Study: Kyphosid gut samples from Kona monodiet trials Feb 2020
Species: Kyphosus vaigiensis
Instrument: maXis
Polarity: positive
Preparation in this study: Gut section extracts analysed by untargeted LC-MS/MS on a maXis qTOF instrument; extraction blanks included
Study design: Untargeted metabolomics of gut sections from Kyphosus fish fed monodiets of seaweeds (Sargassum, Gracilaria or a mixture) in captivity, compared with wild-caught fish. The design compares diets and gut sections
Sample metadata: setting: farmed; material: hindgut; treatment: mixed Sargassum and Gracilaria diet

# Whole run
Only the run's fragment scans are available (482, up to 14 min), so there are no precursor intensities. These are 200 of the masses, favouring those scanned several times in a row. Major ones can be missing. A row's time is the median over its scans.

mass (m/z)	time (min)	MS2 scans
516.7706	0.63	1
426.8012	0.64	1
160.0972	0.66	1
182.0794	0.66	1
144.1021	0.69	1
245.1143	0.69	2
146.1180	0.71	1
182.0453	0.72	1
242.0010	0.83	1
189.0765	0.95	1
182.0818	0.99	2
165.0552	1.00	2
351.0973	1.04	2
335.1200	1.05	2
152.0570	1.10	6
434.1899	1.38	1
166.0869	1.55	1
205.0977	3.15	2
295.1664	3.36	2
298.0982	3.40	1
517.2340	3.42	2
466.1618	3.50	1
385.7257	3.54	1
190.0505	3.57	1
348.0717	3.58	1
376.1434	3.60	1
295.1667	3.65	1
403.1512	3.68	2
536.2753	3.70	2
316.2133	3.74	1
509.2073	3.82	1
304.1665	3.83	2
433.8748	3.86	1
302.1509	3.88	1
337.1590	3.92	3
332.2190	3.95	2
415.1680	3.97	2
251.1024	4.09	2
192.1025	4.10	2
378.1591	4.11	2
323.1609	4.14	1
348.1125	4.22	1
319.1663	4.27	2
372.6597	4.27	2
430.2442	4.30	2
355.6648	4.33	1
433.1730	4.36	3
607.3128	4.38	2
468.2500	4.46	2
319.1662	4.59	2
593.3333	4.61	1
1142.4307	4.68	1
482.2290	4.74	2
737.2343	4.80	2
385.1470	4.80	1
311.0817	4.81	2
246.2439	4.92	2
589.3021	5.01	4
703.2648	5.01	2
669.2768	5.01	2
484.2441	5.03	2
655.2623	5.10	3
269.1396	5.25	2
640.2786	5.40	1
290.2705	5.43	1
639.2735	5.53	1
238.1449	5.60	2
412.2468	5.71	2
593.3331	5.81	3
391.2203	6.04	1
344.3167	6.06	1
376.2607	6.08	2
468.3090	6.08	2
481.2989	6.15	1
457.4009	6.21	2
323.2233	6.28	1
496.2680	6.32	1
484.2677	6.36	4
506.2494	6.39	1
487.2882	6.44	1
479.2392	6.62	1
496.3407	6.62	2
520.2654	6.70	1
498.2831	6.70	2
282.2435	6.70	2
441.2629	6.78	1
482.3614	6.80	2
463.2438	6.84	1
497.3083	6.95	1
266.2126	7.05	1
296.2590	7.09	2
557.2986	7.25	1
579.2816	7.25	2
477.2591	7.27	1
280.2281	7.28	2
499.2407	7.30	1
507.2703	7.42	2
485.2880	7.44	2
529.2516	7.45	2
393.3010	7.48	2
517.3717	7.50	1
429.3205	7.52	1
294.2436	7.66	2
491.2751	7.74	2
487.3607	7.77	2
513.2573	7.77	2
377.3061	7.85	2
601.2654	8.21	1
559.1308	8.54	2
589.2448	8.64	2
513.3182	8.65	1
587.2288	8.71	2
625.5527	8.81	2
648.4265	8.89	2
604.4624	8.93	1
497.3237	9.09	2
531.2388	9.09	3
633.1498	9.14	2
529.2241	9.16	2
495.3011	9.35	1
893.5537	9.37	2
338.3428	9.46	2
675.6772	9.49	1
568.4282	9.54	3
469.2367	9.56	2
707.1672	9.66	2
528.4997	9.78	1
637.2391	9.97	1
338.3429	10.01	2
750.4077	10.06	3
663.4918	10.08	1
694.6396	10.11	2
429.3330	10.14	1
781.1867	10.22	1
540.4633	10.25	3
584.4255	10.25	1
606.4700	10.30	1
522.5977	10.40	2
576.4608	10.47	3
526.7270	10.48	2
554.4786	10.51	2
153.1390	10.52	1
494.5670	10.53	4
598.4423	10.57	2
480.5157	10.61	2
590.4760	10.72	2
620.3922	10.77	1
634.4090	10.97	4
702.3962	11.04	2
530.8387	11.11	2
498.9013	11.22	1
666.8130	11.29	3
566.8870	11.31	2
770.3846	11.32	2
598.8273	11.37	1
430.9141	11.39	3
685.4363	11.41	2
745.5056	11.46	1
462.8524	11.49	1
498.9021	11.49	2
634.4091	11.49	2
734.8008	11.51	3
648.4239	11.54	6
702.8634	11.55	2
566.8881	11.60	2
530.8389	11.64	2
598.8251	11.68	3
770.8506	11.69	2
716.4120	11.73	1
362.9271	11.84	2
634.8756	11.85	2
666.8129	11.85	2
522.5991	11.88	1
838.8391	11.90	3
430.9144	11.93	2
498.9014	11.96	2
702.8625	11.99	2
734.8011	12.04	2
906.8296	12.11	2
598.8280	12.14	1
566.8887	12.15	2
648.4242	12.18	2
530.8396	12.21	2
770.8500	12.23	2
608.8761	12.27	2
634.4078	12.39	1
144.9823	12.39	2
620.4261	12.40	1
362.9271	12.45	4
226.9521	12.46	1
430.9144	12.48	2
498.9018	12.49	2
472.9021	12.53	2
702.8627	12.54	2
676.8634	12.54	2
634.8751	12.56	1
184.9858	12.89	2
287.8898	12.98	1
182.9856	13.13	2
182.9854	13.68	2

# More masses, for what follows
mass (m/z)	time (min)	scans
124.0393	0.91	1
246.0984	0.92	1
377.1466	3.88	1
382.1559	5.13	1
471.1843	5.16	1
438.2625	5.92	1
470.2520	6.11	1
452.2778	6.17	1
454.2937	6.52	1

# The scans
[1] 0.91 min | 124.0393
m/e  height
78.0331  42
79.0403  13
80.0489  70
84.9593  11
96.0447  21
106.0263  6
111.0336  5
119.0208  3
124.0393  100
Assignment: Likely nicotinic acid, O=C(O)c1cccnc1 (C6H5NO2, [M+H]+).
Peak assignments:
m/z 78.0331 C5H4N+
m/z 80.0489 C5H6N+
m/z 96.0447 C5H6NO+
m/z 124.0393 C6H6NO2+ (precursor)
Chance of each structure for C6H5NO2 [M+H]+:
nicotinic acid, O=C(O)c1cccnc1: 89%
not listed: 11%

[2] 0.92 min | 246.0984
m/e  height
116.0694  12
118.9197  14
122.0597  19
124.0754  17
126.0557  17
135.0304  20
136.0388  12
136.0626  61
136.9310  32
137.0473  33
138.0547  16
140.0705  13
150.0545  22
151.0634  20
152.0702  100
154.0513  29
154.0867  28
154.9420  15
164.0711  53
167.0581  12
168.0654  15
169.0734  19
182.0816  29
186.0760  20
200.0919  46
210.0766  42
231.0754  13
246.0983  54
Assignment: Tentatively Mycosporine glycine, COC1=C(NCC(=O)O)CC(O)(CO)CC1=O (C10H15NO6, [M+H]+).
Peak assignments:
m/z 122.0597 C7H8NO+
m/z 124.0754 C7H10NO+
m/z 126.0557 C6H8NO2+
m/z 135.0304 C7H5NO2+•
m/z 136.0388 C7H6NO2+
m/z 137.0473 C7H7NO2+•
m/z 138.0547 C7H8NO2+
m/z 140.0705 C7H10NO2+
m/z 150.0545 C8H8NO2+
m/z 151.0634 C8H9NO2+•
m/z 152.0702 C8H10NO2+
m/z 154.0867 C8H12NO2+
m/z 164.0711 C9H10NO2+
m/z 167.0581 C8H9NO3+•
m/z 168.0654 C8H10NO3+
m/z 169.0734 C8H11NO3+•
m/z 182.0816 C9H12NO3+
m/z 186.0760 C8H12NO4+
m/z 200.0919 C9H14NO4+
m/z 210.0766 C10H12NO4+
m/z 246.0983 C10H16NO6+ (precursor)
Chance of each structure for C10H15NO6 [M+H]+:
Mycosporine glycine, COC1=C(NCC(=O)O)CC(O)(CO)CC1=O: 54%
not listed: 46%

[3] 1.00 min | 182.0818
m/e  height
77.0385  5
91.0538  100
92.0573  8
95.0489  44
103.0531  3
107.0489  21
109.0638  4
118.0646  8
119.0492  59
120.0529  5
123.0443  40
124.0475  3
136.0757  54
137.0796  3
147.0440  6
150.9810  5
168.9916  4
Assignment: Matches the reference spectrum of Tyrosine. Formula C9H11NO3, ion [M+H]+, structure NC(Cc1ccc(O)cc1)C(=O)O. Regioisomers cannot be ruled out by MS2.
Peak assignments:
m/z 77.0385 C6H5+ phenyl
m/z 91.0538 C7H7+ benzyl/tropylium
m/z 95.0489 C6H7O+ (piece *c1ccc(O)cc1)
m/z 107.0489 C7H7O+ hydroxybenzyl
m/z 109.0638 C7H9O+ (piece *Cc1ccc(O)cc1)
m/z 119.0492 C8H7O+
m/z 123.0443 C7H7O2+
m/z 136.0757 C8H10NO+ tyrosine immonium
m/z 147.0440 C9H7O2+

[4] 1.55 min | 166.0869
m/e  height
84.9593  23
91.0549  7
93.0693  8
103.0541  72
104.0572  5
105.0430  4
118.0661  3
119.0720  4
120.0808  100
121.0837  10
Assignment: [M+H]+ of Phenylalanine (C9H11NO2); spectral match. NC(Cc1ccccc1)C(=O)O.
Peak assignments:
m/z 91.0549 C7H7+ benzyl/tropylium
m/z 93.0693 C7H9+ (piece *Cc1ccccc1)
m/z 103.0541 C8H7+
m/z 120.0808 C8H10N+ phenylalanine immonium

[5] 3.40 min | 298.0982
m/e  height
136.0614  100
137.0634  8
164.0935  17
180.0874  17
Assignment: Likely 5'-methylthioadenosine, CSCC1OC(n2cnc3c(N)ncnc32)C(O)C1O (C11H15N5O3S, [M+H]+).
Peak assignments:
m/z 136.0614 C5H6N5+ protonated adenine
m/z 164.0935 C7H10N5+
m/z 180.0874 C7H10N5O+
Chance of each structure for C11H15N5O3S [M+H]+:
5'-methylthioadenosine, CSCC1OC(n2cnc3c(N)ncnc32)C(O)C1O: 71%
not listed: 29%

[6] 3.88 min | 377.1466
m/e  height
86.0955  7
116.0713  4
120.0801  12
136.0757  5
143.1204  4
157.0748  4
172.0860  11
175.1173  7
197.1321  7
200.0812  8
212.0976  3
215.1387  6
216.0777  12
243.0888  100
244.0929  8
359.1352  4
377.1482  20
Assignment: Riboflavin, Cc1cc2nc3c(=O)[nH]c(=O)nc-3n(CC(O)C(O)C(O)CO)c2cc1C; C17H20N4O6, [M+H]+. No standard was run.
Peak assignments:
m/z 86.0955 C5H12N+
m/z 120.0801 C8H10N+
m/z 136.0757 C8H10NO+
m/z 172.0860 C10H10N3+
m/z 197.1321 C15H17+
m/z 200.0812 C11H10N3O+
m/z 216.0777 C11H10N3O2+
m/z 377.1482 C17H21N4O6+ (precursor)
Chance of each structure for C17H20N4O6 [M+H]+:
Riboflavin, Cc1cc2nc3c(=O)[nH]c(=O)nc-3n(CC(O)C(O)C(O)CO)c2cc1C: 91%
not listed: 9%

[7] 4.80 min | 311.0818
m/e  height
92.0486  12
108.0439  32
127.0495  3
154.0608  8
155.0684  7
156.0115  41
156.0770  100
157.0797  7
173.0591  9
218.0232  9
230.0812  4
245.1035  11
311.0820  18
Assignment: Likely Sulfadimethoxine, COc1cc(NS(=O)(=O)c2ccc(N)cc2)nc(OC)n1 (C12H14N4O4S, [M+H]+).
Peak assignments:
m/z 92.0486 C6H6N+ (piece *c1ccc(N)cc1)
m/z 108.0439 C6H6NO+
m/z 154.0608 C6H8N3O2+ (piece *Nc1cc(OC)nc(OC)n1)
m/z 156.0115 C6H6NO2S+ (piece *S(=O)(=O)c1ccc(N)cc1)
m/z 156.0770 C6H10N3O2+ (piece *Nc1cc(OC)nc(OC)n1)
m/z 218.0232 C6H8N3O4S+ (piece *S(=O)(=O)Nc1cc(OC)nc(OC)n1)
m/z 245.1035 C12H13N4O2+
m/z 311.0820 C12H15N4O4S+ (precursor)
Chance of each structure for C12H14N4O4S [M+H]+:
Sulfadimethoxine, COc1cc(NS(=O)(=O)c2ccc(N)cc2)nc(OC)n1: 79%
sulphamoprine, COc1cc(OC)nc(NS(=O)(=O)c2ccc(N)cc2)n1: 9%
Sulfadoxine, COc1ncnc(NS(=O)(=O)c2ccc(N)cc2)c1OC: 5%
not listed: 7%

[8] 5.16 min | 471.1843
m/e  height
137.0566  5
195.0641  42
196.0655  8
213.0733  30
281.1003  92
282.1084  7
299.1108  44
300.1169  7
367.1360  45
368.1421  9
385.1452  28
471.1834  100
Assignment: Likely CC(O)CC(=O)OC(C)CC(=O)OC(C)CC(=O)OC(C)CC(=O)OC(C)CC(=O)O (C20H32O11, [M+Na]+).
Peak assignments:
m/z 137.0566 C6H10NaO2+
m/z 195.0641 C10H11O4+
m/z 213.0733 C8H14NaO5+
m/z 367.1360 C16H24NaO8+
m/z 385.1452 C16H26NaO9+
m/z 471.1834 C20H32NaO11+ (precursor)
Chance of each structure for C20H32O11 [M+Na]+:
CC(O)CC(=O)OC(C)CC(=O)OC(C)CC(=O)OC(C)CC(=O)OC(C)CC(=O)O: 78%
not listed: 22%

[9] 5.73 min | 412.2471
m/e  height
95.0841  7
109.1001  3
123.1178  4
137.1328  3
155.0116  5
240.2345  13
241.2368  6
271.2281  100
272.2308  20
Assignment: Level 3: LPE 13:0 | C18H38NO7P | [M+H]+.
Peak assignments:
m/z 271.2281 C16H31O3+

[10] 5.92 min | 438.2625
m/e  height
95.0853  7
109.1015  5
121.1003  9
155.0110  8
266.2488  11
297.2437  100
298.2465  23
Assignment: Level 3: LPE 15:1 | C20H40NO7P | [M+H]+.
Peak assignments:
m/z 95.0853 C7H11+
m/z 109.1015 C8H13+
m/z 121.1003 C9H13+
m/z 155.0110 C3H8O5P+
m/z 266.2488 C17H32NO+
m/z 297.2437 C18H33O3+

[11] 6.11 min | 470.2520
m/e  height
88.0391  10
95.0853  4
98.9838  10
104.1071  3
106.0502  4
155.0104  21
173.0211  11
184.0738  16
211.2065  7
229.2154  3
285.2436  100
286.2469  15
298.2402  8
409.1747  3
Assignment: Likely the lipid LPS 14:0 (C20H40NO9P, [M+H]+).
Peak assignments:
m/z 88.0391 C3H6NO2+
m/z 98.9838 H4O4P+
m/z 155.0104 C3H8O5P+
m/z 173.0211 C3H10O6P+
m/z 184.0738 C5H15NO4P+
m/z 211.2065 C14H27O+
m/z 285.2436 C17H33O3+

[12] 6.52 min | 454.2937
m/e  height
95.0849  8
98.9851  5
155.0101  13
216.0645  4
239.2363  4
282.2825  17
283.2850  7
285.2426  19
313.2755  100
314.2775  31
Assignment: LPE 16:0, C21H44NO7P, [M+H]+; lysophosphatidylethanolamine by its class-specific fragments. Branching and the place of the chain on the backbone are not determined.
Peak assignments:
m/z 95.0849 C7H11+
m/z 98.9851 H4O4P+
m/z 155.0101 C3H8O5P+
m/z 285.2426 C17H33O3+

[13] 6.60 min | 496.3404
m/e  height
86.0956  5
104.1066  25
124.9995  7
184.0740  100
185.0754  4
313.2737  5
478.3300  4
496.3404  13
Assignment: Lipid: LPC 16:0 (C24H50NO7P, [M+H]+). The spectrum gives chain length, not branching or attachment site.
Peak assignments:
m/z 86.0956 C5H12N+
m/z 104.1066 C5H14NO+
m/z 124.9995 C2H6O4P+
m/z 184.0740 C5H15NO4P+
m/z 313.2737 C19H37O3+
m/z 496.3404 C24H51NO7P+ (precursor)

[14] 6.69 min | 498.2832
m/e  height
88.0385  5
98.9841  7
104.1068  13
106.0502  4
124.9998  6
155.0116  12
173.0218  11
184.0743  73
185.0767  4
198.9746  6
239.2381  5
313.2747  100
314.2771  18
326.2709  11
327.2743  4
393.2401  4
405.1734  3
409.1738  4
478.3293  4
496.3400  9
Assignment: Tentatively the lipid LPS 16:0 (C22H44NO9P, [M+H]+).
Peak assignments:
m/z 88.0385 C3H6NO2+
m/z 98.9841 H4O4P+
m/z 104.1068 C5H14NO+
m/z 106.0502 C3H8NO3+
m/z 124.9998 C2H6O4P+
m/z 173.0218 C3H10O6P+
m/z 184.0743 C5H15NO4P+
m/z 239.2381 C16H31O+
m/z 313.2747 C19H37O3+
m/z 393.2401 C19H38O6P+

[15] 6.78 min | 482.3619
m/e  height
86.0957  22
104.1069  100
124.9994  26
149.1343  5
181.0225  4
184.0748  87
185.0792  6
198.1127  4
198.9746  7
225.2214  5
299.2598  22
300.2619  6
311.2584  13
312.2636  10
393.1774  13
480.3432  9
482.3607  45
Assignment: Likely the lipid LPC O-16:0 (C24H52NO6P, [M+H]+).
Peak assignments:
m/z 86.0957 C5H12N+
m/z 104.1069 C5H14NO+
m/z 124.9994 C2H6O4P+
m/z 198.1127 C10H16NO3+
m/z 225.2214 C15H29O+
m/z 299.2598 C21H33N+•
m/z 482.3607 C24H53NO6P+ (precursor)

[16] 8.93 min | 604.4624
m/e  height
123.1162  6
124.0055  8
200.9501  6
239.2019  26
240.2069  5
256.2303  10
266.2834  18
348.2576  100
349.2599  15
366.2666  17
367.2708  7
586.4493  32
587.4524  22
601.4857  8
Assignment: Tentatively CCCCCC=CCCCCCCC(O)C(=O)NC(CS(=O)(=O)O)C(O)CCCCCCCCCCCCCCC or a related isomer (C33H65NO6S, [M+H]+).
Peak assignments:
m/z 123.1162 C9H15+
m/z 124.0055 C2H6NO3S+
m/z 239.2019 C15H27O2+
m/z 266.2834 C18H36N+
m/z 348.2576 C18H38NO3S+
m/z 366.2666 C18H40NO4S+
m/z 586.4493 C33H64NO5S+
Chance of each structure for C33H65NO6S [M+H]+:
CCCCCC=CCCCCCCC(O)C(=O)NC(CS(=O)(=O)O)C(O)CCCCCCCCCCCCCCC: 11%
CC(C)CCCCCCCCCCCCC(O)C(CS(=O)(=O)O)NC(=O)C(=O)CCCCCCCCCCC(C)C: 3%
not listed: 86%

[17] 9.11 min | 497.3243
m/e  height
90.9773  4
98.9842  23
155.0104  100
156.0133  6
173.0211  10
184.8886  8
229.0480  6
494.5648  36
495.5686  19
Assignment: Tentatively the lipid LPG O-18:1 (C24H49O8P, [M+H]+).
Peak assignments:
m/z 98.9842 H4O4P+
m/z 155.0104 C3H8O5P+
m/z 173.0211 C3H10O6P+
m/z 229.0480 C6H14O7P+

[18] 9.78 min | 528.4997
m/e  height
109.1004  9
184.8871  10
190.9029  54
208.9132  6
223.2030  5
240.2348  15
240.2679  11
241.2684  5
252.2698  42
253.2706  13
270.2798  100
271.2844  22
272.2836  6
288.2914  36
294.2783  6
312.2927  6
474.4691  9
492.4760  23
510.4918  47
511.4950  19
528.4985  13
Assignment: Tentatively the lipid Cer 32:0;O3 (C32H65NO4, [M+H]+).
Peak assignments:
m/z 109.1004 C8H13+
m/z 240.2679 C16H34N+
m/z 252.2698 C17H34N+
m/z 270.2798 C17H36NO+
m/z 474.4691 C32H60NO+
m/z 492.4760 C32H62NO2+
m/z 528.4985 C32H66NO4+ (precursor)

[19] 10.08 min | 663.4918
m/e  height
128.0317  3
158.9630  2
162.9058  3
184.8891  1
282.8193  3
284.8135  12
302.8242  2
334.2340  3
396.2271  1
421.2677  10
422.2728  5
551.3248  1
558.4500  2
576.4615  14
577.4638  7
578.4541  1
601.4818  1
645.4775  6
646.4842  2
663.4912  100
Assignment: Tentatively Topostin D (D640), CCCCCCCCCCCCCC(CC(=O)NCC(=O)NC(CO)C(=O)O)OC(=O)CCCCCCCCCCCC(C)C or a related isomer (C36H68N2O7, [M+Na]+).
Peak assignments:
m/z 128.0317 C3H7NNaO3+
m/z 334.2340 C18H33NNaO3+
m/z 421.2677 C21H38N2NaO5+
m/z 645.4775 C36H66N2NaO6+
m/z 663.4912 C36H68N2NaO7+ (precursor)

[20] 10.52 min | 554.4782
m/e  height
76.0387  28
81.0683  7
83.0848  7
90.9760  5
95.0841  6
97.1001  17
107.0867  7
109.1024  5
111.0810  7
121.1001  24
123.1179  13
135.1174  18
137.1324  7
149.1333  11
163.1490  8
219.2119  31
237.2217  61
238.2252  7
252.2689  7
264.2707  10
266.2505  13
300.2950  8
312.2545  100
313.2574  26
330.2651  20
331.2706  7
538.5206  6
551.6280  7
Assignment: Tentatively CC(C)CCCCCCCCCCCC(=O)OC(CCCCCCCCCCC(C)C)CC(=O)NCC(=O)O or a related isomer (C33H63NO5, [M+H]+).
Peak assignments:
m/z 76.0387 C2H6NO2+
m/z 83.0848 C6H11+
m/z 111.0810 C7H11O+
m/z 121.1001 C9H13+
m/z 135.1174 C10H15+
m/z 137.1324 C10H17+
m/z 149.1333 C11H17+
m/z 163.1490 C12H19+
m/z 219.2119 C16H27+
m/z 237.2217 C16H29O+
m/z 252.2689 C17H34N+
m/z 312.2545 C18H34NO3+
m/z 330.2651 C18H36NO4+
Chance of each structure for C33H63NO5 [M+H]+:
CC(C)CCCCCCCCCCCC(=O)OC(CCCCCCCCCCC(C)C)CC(=O)NCC(=O)O: 11%
Topostin B-553, CCCCCCCCCCCCCC(CC(=O)NCC(=O)O)OC(=O)CCCCCCCCCCCC(C)C: 8%
not listed: 81%

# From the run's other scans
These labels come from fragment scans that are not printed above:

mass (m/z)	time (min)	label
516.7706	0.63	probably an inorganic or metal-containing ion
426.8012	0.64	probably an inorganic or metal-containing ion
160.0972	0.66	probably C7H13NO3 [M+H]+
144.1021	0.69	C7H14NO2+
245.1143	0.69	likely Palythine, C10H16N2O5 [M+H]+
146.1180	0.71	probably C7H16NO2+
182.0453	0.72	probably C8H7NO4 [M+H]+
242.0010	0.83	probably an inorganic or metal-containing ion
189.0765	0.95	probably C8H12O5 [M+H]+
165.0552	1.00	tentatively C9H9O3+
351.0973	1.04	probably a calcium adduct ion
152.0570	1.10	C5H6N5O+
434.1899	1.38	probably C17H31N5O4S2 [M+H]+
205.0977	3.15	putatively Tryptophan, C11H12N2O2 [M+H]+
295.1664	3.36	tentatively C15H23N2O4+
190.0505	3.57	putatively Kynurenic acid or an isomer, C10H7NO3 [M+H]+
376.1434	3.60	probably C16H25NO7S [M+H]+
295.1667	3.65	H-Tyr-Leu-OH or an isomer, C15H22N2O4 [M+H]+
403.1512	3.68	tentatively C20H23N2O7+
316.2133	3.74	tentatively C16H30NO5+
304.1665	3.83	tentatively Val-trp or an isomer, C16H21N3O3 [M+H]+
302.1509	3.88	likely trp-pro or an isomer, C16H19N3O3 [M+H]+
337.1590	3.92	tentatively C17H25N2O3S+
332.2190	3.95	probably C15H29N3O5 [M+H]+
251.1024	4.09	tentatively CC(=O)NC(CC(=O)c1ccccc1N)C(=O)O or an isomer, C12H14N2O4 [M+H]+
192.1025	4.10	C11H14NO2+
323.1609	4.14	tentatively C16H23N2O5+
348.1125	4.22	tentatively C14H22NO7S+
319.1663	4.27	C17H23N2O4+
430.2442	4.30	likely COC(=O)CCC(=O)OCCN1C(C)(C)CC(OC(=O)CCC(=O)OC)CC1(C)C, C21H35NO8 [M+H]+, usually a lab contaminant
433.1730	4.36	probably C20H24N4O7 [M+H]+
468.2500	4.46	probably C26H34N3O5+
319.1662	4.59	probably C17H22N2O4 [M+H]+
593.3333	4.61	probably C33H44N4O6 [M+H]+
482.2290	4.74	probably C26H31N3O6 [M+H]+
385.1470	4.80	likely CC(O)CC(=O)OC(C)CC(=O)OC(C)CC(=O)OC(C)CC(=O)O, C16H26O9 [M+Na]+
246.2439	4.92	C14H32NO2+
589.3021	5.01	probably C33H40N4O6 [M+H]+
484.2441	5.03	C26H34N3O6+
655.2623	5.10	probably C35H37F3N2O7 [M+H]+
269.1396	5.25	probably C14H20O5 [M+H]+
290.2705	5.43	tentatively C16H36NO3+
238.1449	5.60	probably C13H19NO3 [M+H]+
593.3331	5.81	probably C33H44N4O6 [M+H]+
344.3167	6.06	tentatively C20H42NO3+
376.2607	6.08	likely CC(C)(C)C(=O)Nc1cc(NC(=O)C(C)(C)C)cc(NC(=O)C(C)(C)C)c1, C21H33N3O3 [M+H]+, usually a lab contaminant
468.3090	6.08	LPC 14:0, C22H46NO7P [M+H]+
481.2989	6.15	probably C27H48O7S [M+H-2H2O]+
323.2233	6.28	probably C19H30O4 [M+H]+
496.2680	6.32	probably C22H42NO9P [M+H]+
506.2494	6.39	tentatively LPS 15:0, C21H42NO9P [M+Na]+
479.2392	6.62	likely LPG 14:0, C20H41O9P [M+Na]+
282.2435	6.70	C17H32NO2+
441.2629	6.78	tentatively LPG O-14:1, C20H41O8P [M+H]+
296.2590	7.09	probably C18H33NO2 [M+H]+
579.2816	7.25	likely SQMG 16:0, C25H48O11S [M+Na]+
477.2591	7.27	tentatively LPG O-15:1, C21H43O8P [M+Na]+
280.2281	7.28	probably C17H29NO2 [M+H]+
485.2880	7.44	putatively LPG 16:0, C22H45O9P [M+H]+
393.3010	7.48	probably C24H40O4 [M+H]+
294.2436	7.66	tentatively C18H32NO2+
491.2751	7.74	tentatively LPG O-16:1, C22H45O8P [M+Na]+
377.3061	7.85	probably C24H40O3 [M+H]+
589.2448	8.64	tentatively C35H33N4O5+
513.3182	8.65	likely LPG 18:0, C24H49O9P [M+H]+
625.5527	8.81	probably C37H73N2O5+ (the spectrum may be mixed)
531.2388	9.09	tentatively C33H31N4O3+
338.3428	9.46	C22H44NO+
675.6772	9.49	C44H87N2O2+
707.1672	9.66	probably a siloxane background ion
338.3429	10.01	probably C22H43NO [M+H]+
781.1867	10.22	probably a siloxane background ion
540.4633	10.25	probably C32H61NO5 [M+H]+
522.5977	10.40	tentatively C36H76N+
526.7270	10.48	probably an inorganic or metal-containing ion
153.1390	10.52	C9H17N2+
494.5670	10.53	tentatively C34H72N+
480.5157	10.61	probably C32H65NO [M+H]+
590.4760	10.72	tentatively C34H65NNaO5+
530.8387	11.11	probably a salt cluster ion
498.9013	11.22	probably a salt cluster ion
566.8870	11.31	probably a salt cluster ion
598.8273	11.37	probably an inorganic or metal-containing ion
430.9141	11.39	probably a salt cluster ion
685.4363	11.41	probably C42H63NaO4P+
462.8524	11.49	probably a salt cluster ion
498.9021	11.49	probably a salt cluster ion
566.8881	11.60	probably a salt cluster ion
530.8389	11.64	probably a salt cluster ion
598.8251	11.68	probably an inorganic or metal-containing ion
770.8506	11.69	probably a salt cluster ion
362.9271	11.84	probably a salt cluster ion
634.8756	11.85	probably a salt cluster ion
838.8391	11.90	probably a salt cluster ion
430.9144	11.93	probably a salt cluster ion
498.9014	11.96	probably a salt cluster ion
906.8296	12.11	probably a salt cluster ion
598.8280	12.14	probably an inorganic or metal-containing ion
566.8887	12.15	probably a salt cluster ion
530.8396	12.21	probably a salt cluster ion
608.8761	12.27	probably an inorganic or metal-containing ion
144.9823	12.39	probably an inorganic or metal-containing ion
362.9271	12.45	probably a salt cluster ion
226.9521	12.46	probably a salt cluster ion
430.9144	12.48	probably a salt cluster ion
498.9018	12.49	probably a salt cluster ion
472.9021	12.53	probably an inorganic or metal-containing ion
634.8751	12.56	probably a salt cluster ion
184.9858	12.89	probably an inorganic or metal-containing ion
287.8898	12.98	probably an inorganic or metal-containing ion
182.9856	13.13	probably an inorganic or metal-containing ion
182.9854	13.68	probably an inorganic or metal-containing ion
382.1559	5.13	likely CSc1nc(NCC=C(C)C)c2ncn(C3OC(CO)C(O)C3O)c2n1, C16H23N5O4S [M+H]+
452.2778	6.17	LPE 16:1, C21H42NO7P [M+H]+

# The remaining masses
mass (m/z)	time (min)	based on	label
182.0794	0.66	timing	probably [M+Na]+ of the molecule that gives 160.0972 (C7H13NO3)
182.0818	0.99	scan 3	putatively Tyrosine, C9H11NO3 [M+H]+
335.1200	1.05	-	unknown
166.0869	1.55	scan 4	putatively Phenylalanine, C9H11NO2 [M+H]+
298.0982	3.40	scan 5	likely 5'-methylthioadenosine, C11H15N5O3S [M+H]+
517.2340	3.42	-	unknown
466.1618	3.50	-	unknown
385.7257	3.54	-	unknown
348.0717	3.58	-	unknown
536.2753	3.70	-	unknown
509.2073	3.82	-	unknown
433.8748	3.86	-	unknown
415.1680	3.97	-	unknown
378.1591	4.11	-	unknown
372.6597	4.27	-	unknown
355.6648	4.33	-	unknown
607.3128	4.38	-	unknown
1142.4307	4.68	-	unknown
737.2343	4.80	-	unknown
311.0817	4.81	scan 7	likely Sulfadimethoxine, C12H14N4O4S [M+H]+, often an added standard
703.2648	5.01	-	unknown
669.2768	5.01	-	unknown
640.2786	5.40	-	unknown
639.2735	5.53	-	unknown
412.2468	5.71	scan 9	LPE 13:0, C18H38NO7P [M+H]+
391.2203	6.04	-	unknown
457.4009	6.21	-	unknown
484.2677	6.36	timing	probably [M+H]+ of the molecule that gives 506.2494 (tentatively LPS 15:0)
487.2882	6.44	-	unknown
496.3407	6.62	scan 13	LPC 16:0, C24H50NO7P [M+H]+
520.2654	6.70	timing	probably [M+Na]+ of the molecule that gives 498.2831 (tentatively LPS 16:0)
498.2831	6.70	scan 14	tentatively LPS 16:0, C22H44NO9P [M+H]+
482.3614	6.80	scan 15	likely LPC O-16:0, C24H52NO6P [M+H]+
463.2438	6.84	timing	probably [M+Na]+ of the molecule that gives 441.2629 (tentatively LPG O-14:1)
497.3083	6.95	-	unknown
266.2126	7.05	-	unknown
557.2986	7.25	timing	probably [M+H]+ of the molecule that gives 579.2816 (likely SQMG 16:0)
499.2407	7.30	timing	probably [M+2Na-H]+ of the molecule that gives 477.2591 (tentatively LPG O-15:1)
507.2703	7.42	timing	probably [M+Na]+ of the molecule that gives 485.2880 (putatively LPG 16:0)
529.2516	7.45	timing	probably [M+2Na-H]+ of the molecule that gives 485.2880 (putatively LPG 16:0)
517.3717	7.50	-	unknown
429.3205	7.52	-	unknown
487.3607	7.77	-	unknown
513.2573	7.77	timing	probably [M+2Na-H]+ of the molecule that gives 491.2751 (tentatively LPG O-16:1)
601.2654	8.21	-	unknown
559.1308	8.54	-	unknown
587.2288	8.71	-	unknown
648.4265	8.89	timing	probably [M+2Na-H]+ of the molecule that gives 604.4624 (C33H65NO6S)
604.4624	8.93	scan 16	tentatively CCCCCC=CCCCCCCC(O)C(=O)NC(CS(=O)(=O)O)C(O)CCCCCCCCCCCCCCC or an isomer, C33H65NO6S [M+H]+
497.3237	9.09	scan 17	tentatively LPG O-18:1, C24H49O8P [M+H]+
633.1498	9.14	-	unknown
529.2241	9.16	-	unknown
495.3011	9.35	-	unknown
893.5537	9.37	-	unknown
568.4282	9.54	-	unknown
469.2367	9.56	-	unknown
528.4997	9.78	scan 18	tentatively Cer 32:0;O3, C32H65NO4 [M+H]+
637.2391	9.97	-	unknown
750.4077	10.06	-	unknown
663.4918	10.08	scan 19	tentatively Topostin D (D640) or an isomer, C36H68N2O7 [M+Na]+
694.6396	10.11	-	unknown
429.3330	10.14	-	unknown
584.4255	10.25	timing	probably [M+2Na-H]+ of the molecule that gives 540.4633 (C32H61NO5)
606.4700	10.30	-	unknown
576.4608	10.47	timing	probably [M+Na]+ of the molecule that gives 554.4786 (C33H63NO5)
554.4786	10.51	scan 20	tentatively CC(C)CCCCCCCCCCCC(=O)OC(CCCCCCCCCCC(C)C)CC(=O)NCC(=O)O or an isomer, C33H63NO5 [M+H]+
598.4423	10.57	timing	probably [M+2Na-H]+ of the molecule that gives 554.4786 (C33H63NO5)
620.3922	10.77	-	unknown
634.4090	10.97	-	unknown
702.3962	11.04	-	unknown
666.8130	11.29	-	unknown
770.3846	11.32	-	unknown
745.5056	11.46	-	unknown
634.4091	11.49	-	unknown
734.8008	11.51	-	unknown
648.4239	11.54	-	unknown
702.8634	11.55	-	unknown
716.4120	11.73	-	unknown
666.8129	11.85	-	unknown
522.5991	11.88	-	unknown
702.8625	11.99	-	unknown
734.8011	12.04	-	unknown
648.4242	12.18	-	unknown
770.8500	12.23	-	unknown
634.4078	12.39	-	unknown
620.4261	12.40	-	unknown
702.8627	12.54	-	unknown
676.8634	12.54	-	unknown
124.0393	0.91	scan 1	likely nicotinic acid, C6H5NO2 [M+H]+
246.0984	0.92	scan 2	tentatively Mycosporine glycine, C10H15NO6 [M+H]+
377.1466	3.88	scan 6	Riboflavin, C17H20N4O6 [M+H]+
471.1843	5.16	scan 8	likely CC(O)CC(=O)OC(C)CC(=O)OC(C)CC(=O)OC(C)CC(=O)OC(C)CC(=O)O, C20H32O11 [M+Na]+
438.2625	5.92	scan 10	LPE 15:1, C20H40NO7P [M+H]+
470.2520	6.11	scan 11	likely LPS 14:0, C20H40NO9P [M+H]+
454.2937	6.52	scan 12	LPE 16:0, C21H44NO7P [M+H]+

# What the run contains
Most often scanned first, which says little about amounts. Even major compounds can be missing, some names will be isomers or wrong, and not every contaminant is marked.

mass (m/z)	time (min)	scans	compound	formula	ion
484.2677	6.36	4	tentatively LPS 15:0	C21H42NO9P	probably [M+H]+
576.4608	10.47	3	tentatively CC(C)CCCCCCCCCCCC(=O)OC(CCCCCCCCCCC(C)C)CC(=O)NCC(=O)O or an isomer	C33H63NO5	probably [M+Na]+
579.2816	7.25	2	likely SQMG 16:0	C25H48O11S	[M+Na]+
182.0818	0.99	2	putatively Tyrosine	C9H11NO3	[M+H]+
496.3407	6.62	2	LPC 16:0	C24H50NO7P	[M+H]+
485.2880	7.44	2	putatively LPG 16:0	C22H45O9P	[M+H]+
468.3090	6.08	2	LPC 14:0	C22H46NO7P	[M+H]+
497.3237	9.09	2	tentatively LPG O-18:1	C24H49O8P	[M+H]+
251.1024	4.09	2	tentatively CC(=O)NC(CC(=O)c1ccccc1N)C(=O)O or an isomer	C12H14N2O4	[M+H]+
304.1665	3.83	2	tentatively Val-trp or an isomer	C16H21N3O3	[M+H]+
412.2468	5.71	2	LPE 13:0	C18H38NO7P	[M+H]+
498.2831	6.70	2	tentatively LPS 16:0	C22H44NO9P	[M+H]+
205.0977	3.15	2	putatively Tryptophan	C11H12N2O2	[M+H]+
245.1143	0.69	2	likely Palythine	C10H16N2O5	[M+H]+
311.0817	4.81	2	likely Sulfadimethoxine, often an added standard	C12H14N4O4S	[M+H]+
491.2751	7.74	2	tentatively LPG O-16:1	C22H45O8P	[M+Na]+
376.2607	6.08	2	likely CC(C)(C)C(=O)Nc1cc(NC(=O)C(C)(C)C)cc(NC(=O)C(C)(C)C)c1, usually a lab contaminant	C21H33N3O3	[M+H]+
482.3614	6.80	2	likely LPC O-16:0	C24H52NO6P	[M+H]+
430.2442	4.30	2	likely COC(=O)CCC(=O)OCCN1C(C)(C)CC(OC(=O)CCC(=O)OC)CC1(C)C, usually a lab contaminant	C21H35NO8	[M+H]+
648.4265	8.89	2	tentatively CCCCCC=CCCCCCCC(O)C(=O)NC(CS(=O)(=O)O)C(O)CCCCCCCCCCCCCCC or an isomer	C33H65NO6S	probably [M+2Na-H]+
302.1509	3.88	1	likely trp-pro or an isomer	C16H19N3O3	[M+H]+
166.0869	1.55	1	putatively Phenylalanine	C9H11NO2	[M+H]+
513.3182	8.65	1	likely LPG 18:0	C24H49O9P	[M+H]+
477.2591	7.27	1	tentatively LPG O-15:1	C21H43O8P	[M+Na]+
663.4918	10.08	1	tentatively Topostin D (D640) or an isomer	C36H68N2O7	[M+Na]+
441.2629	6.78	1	tentatively LPG O-14:1	C20H41O8P	[M+H]+
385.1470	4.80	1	likely CC(O)CC(=O)OC(C)CC(=O)OC(C)CC(=O)OC(C)CC(=O)O	C16H26O9	[M+Na]+
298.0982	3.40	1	likely 5'-methylthioadenosine	C11H15N5O3S	[M+H]+
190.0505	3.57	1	putatively Kynurenic acid or an isomer	C10H7NO3	[M+H]+
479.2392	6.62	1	likely LPG 14:0	C20H41O9P	[M+Na]+
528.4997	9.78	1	tentatively Cer 32:0;O3	C32H65NO4	[M+H]+
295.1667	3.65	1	H-Tyr-Leu-OH or an isomer	C15H22N2O4	[M+H]+
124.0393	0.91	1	likely nicotinic acid	C6H5NO2	[M+H]+
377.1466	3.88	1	Riboflavin	C17H20N4O6	[M+H]+
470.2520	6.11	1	likely LPS 14:0	C20H40NO9P	[M+H]+
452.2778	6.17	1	LPE 16:1	C21H42NO7P	[M+H]+
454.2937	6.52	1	LPE 16:0	C21H44NO7P	[M+H]+
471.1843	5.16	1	likely CC(O)CC(=O)OC(C)CC(=O)OC(C)CC(=O)OC(C)CC(=O)OC(C)CC(=O)O	C20H32O11	[M+Na]+
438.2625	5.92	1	LPE 15:1	C20H40NO7P	[M+H]+
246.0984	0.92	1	tentatively Mycosporine glycine	C10H15NO6	[M+H]+
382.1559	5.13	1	likely CSc1nc(NCC=C(C)C)c2ncn(C3OC(CO)C(O)C3O)c2n1	C16H23N5O4S	[M+H]+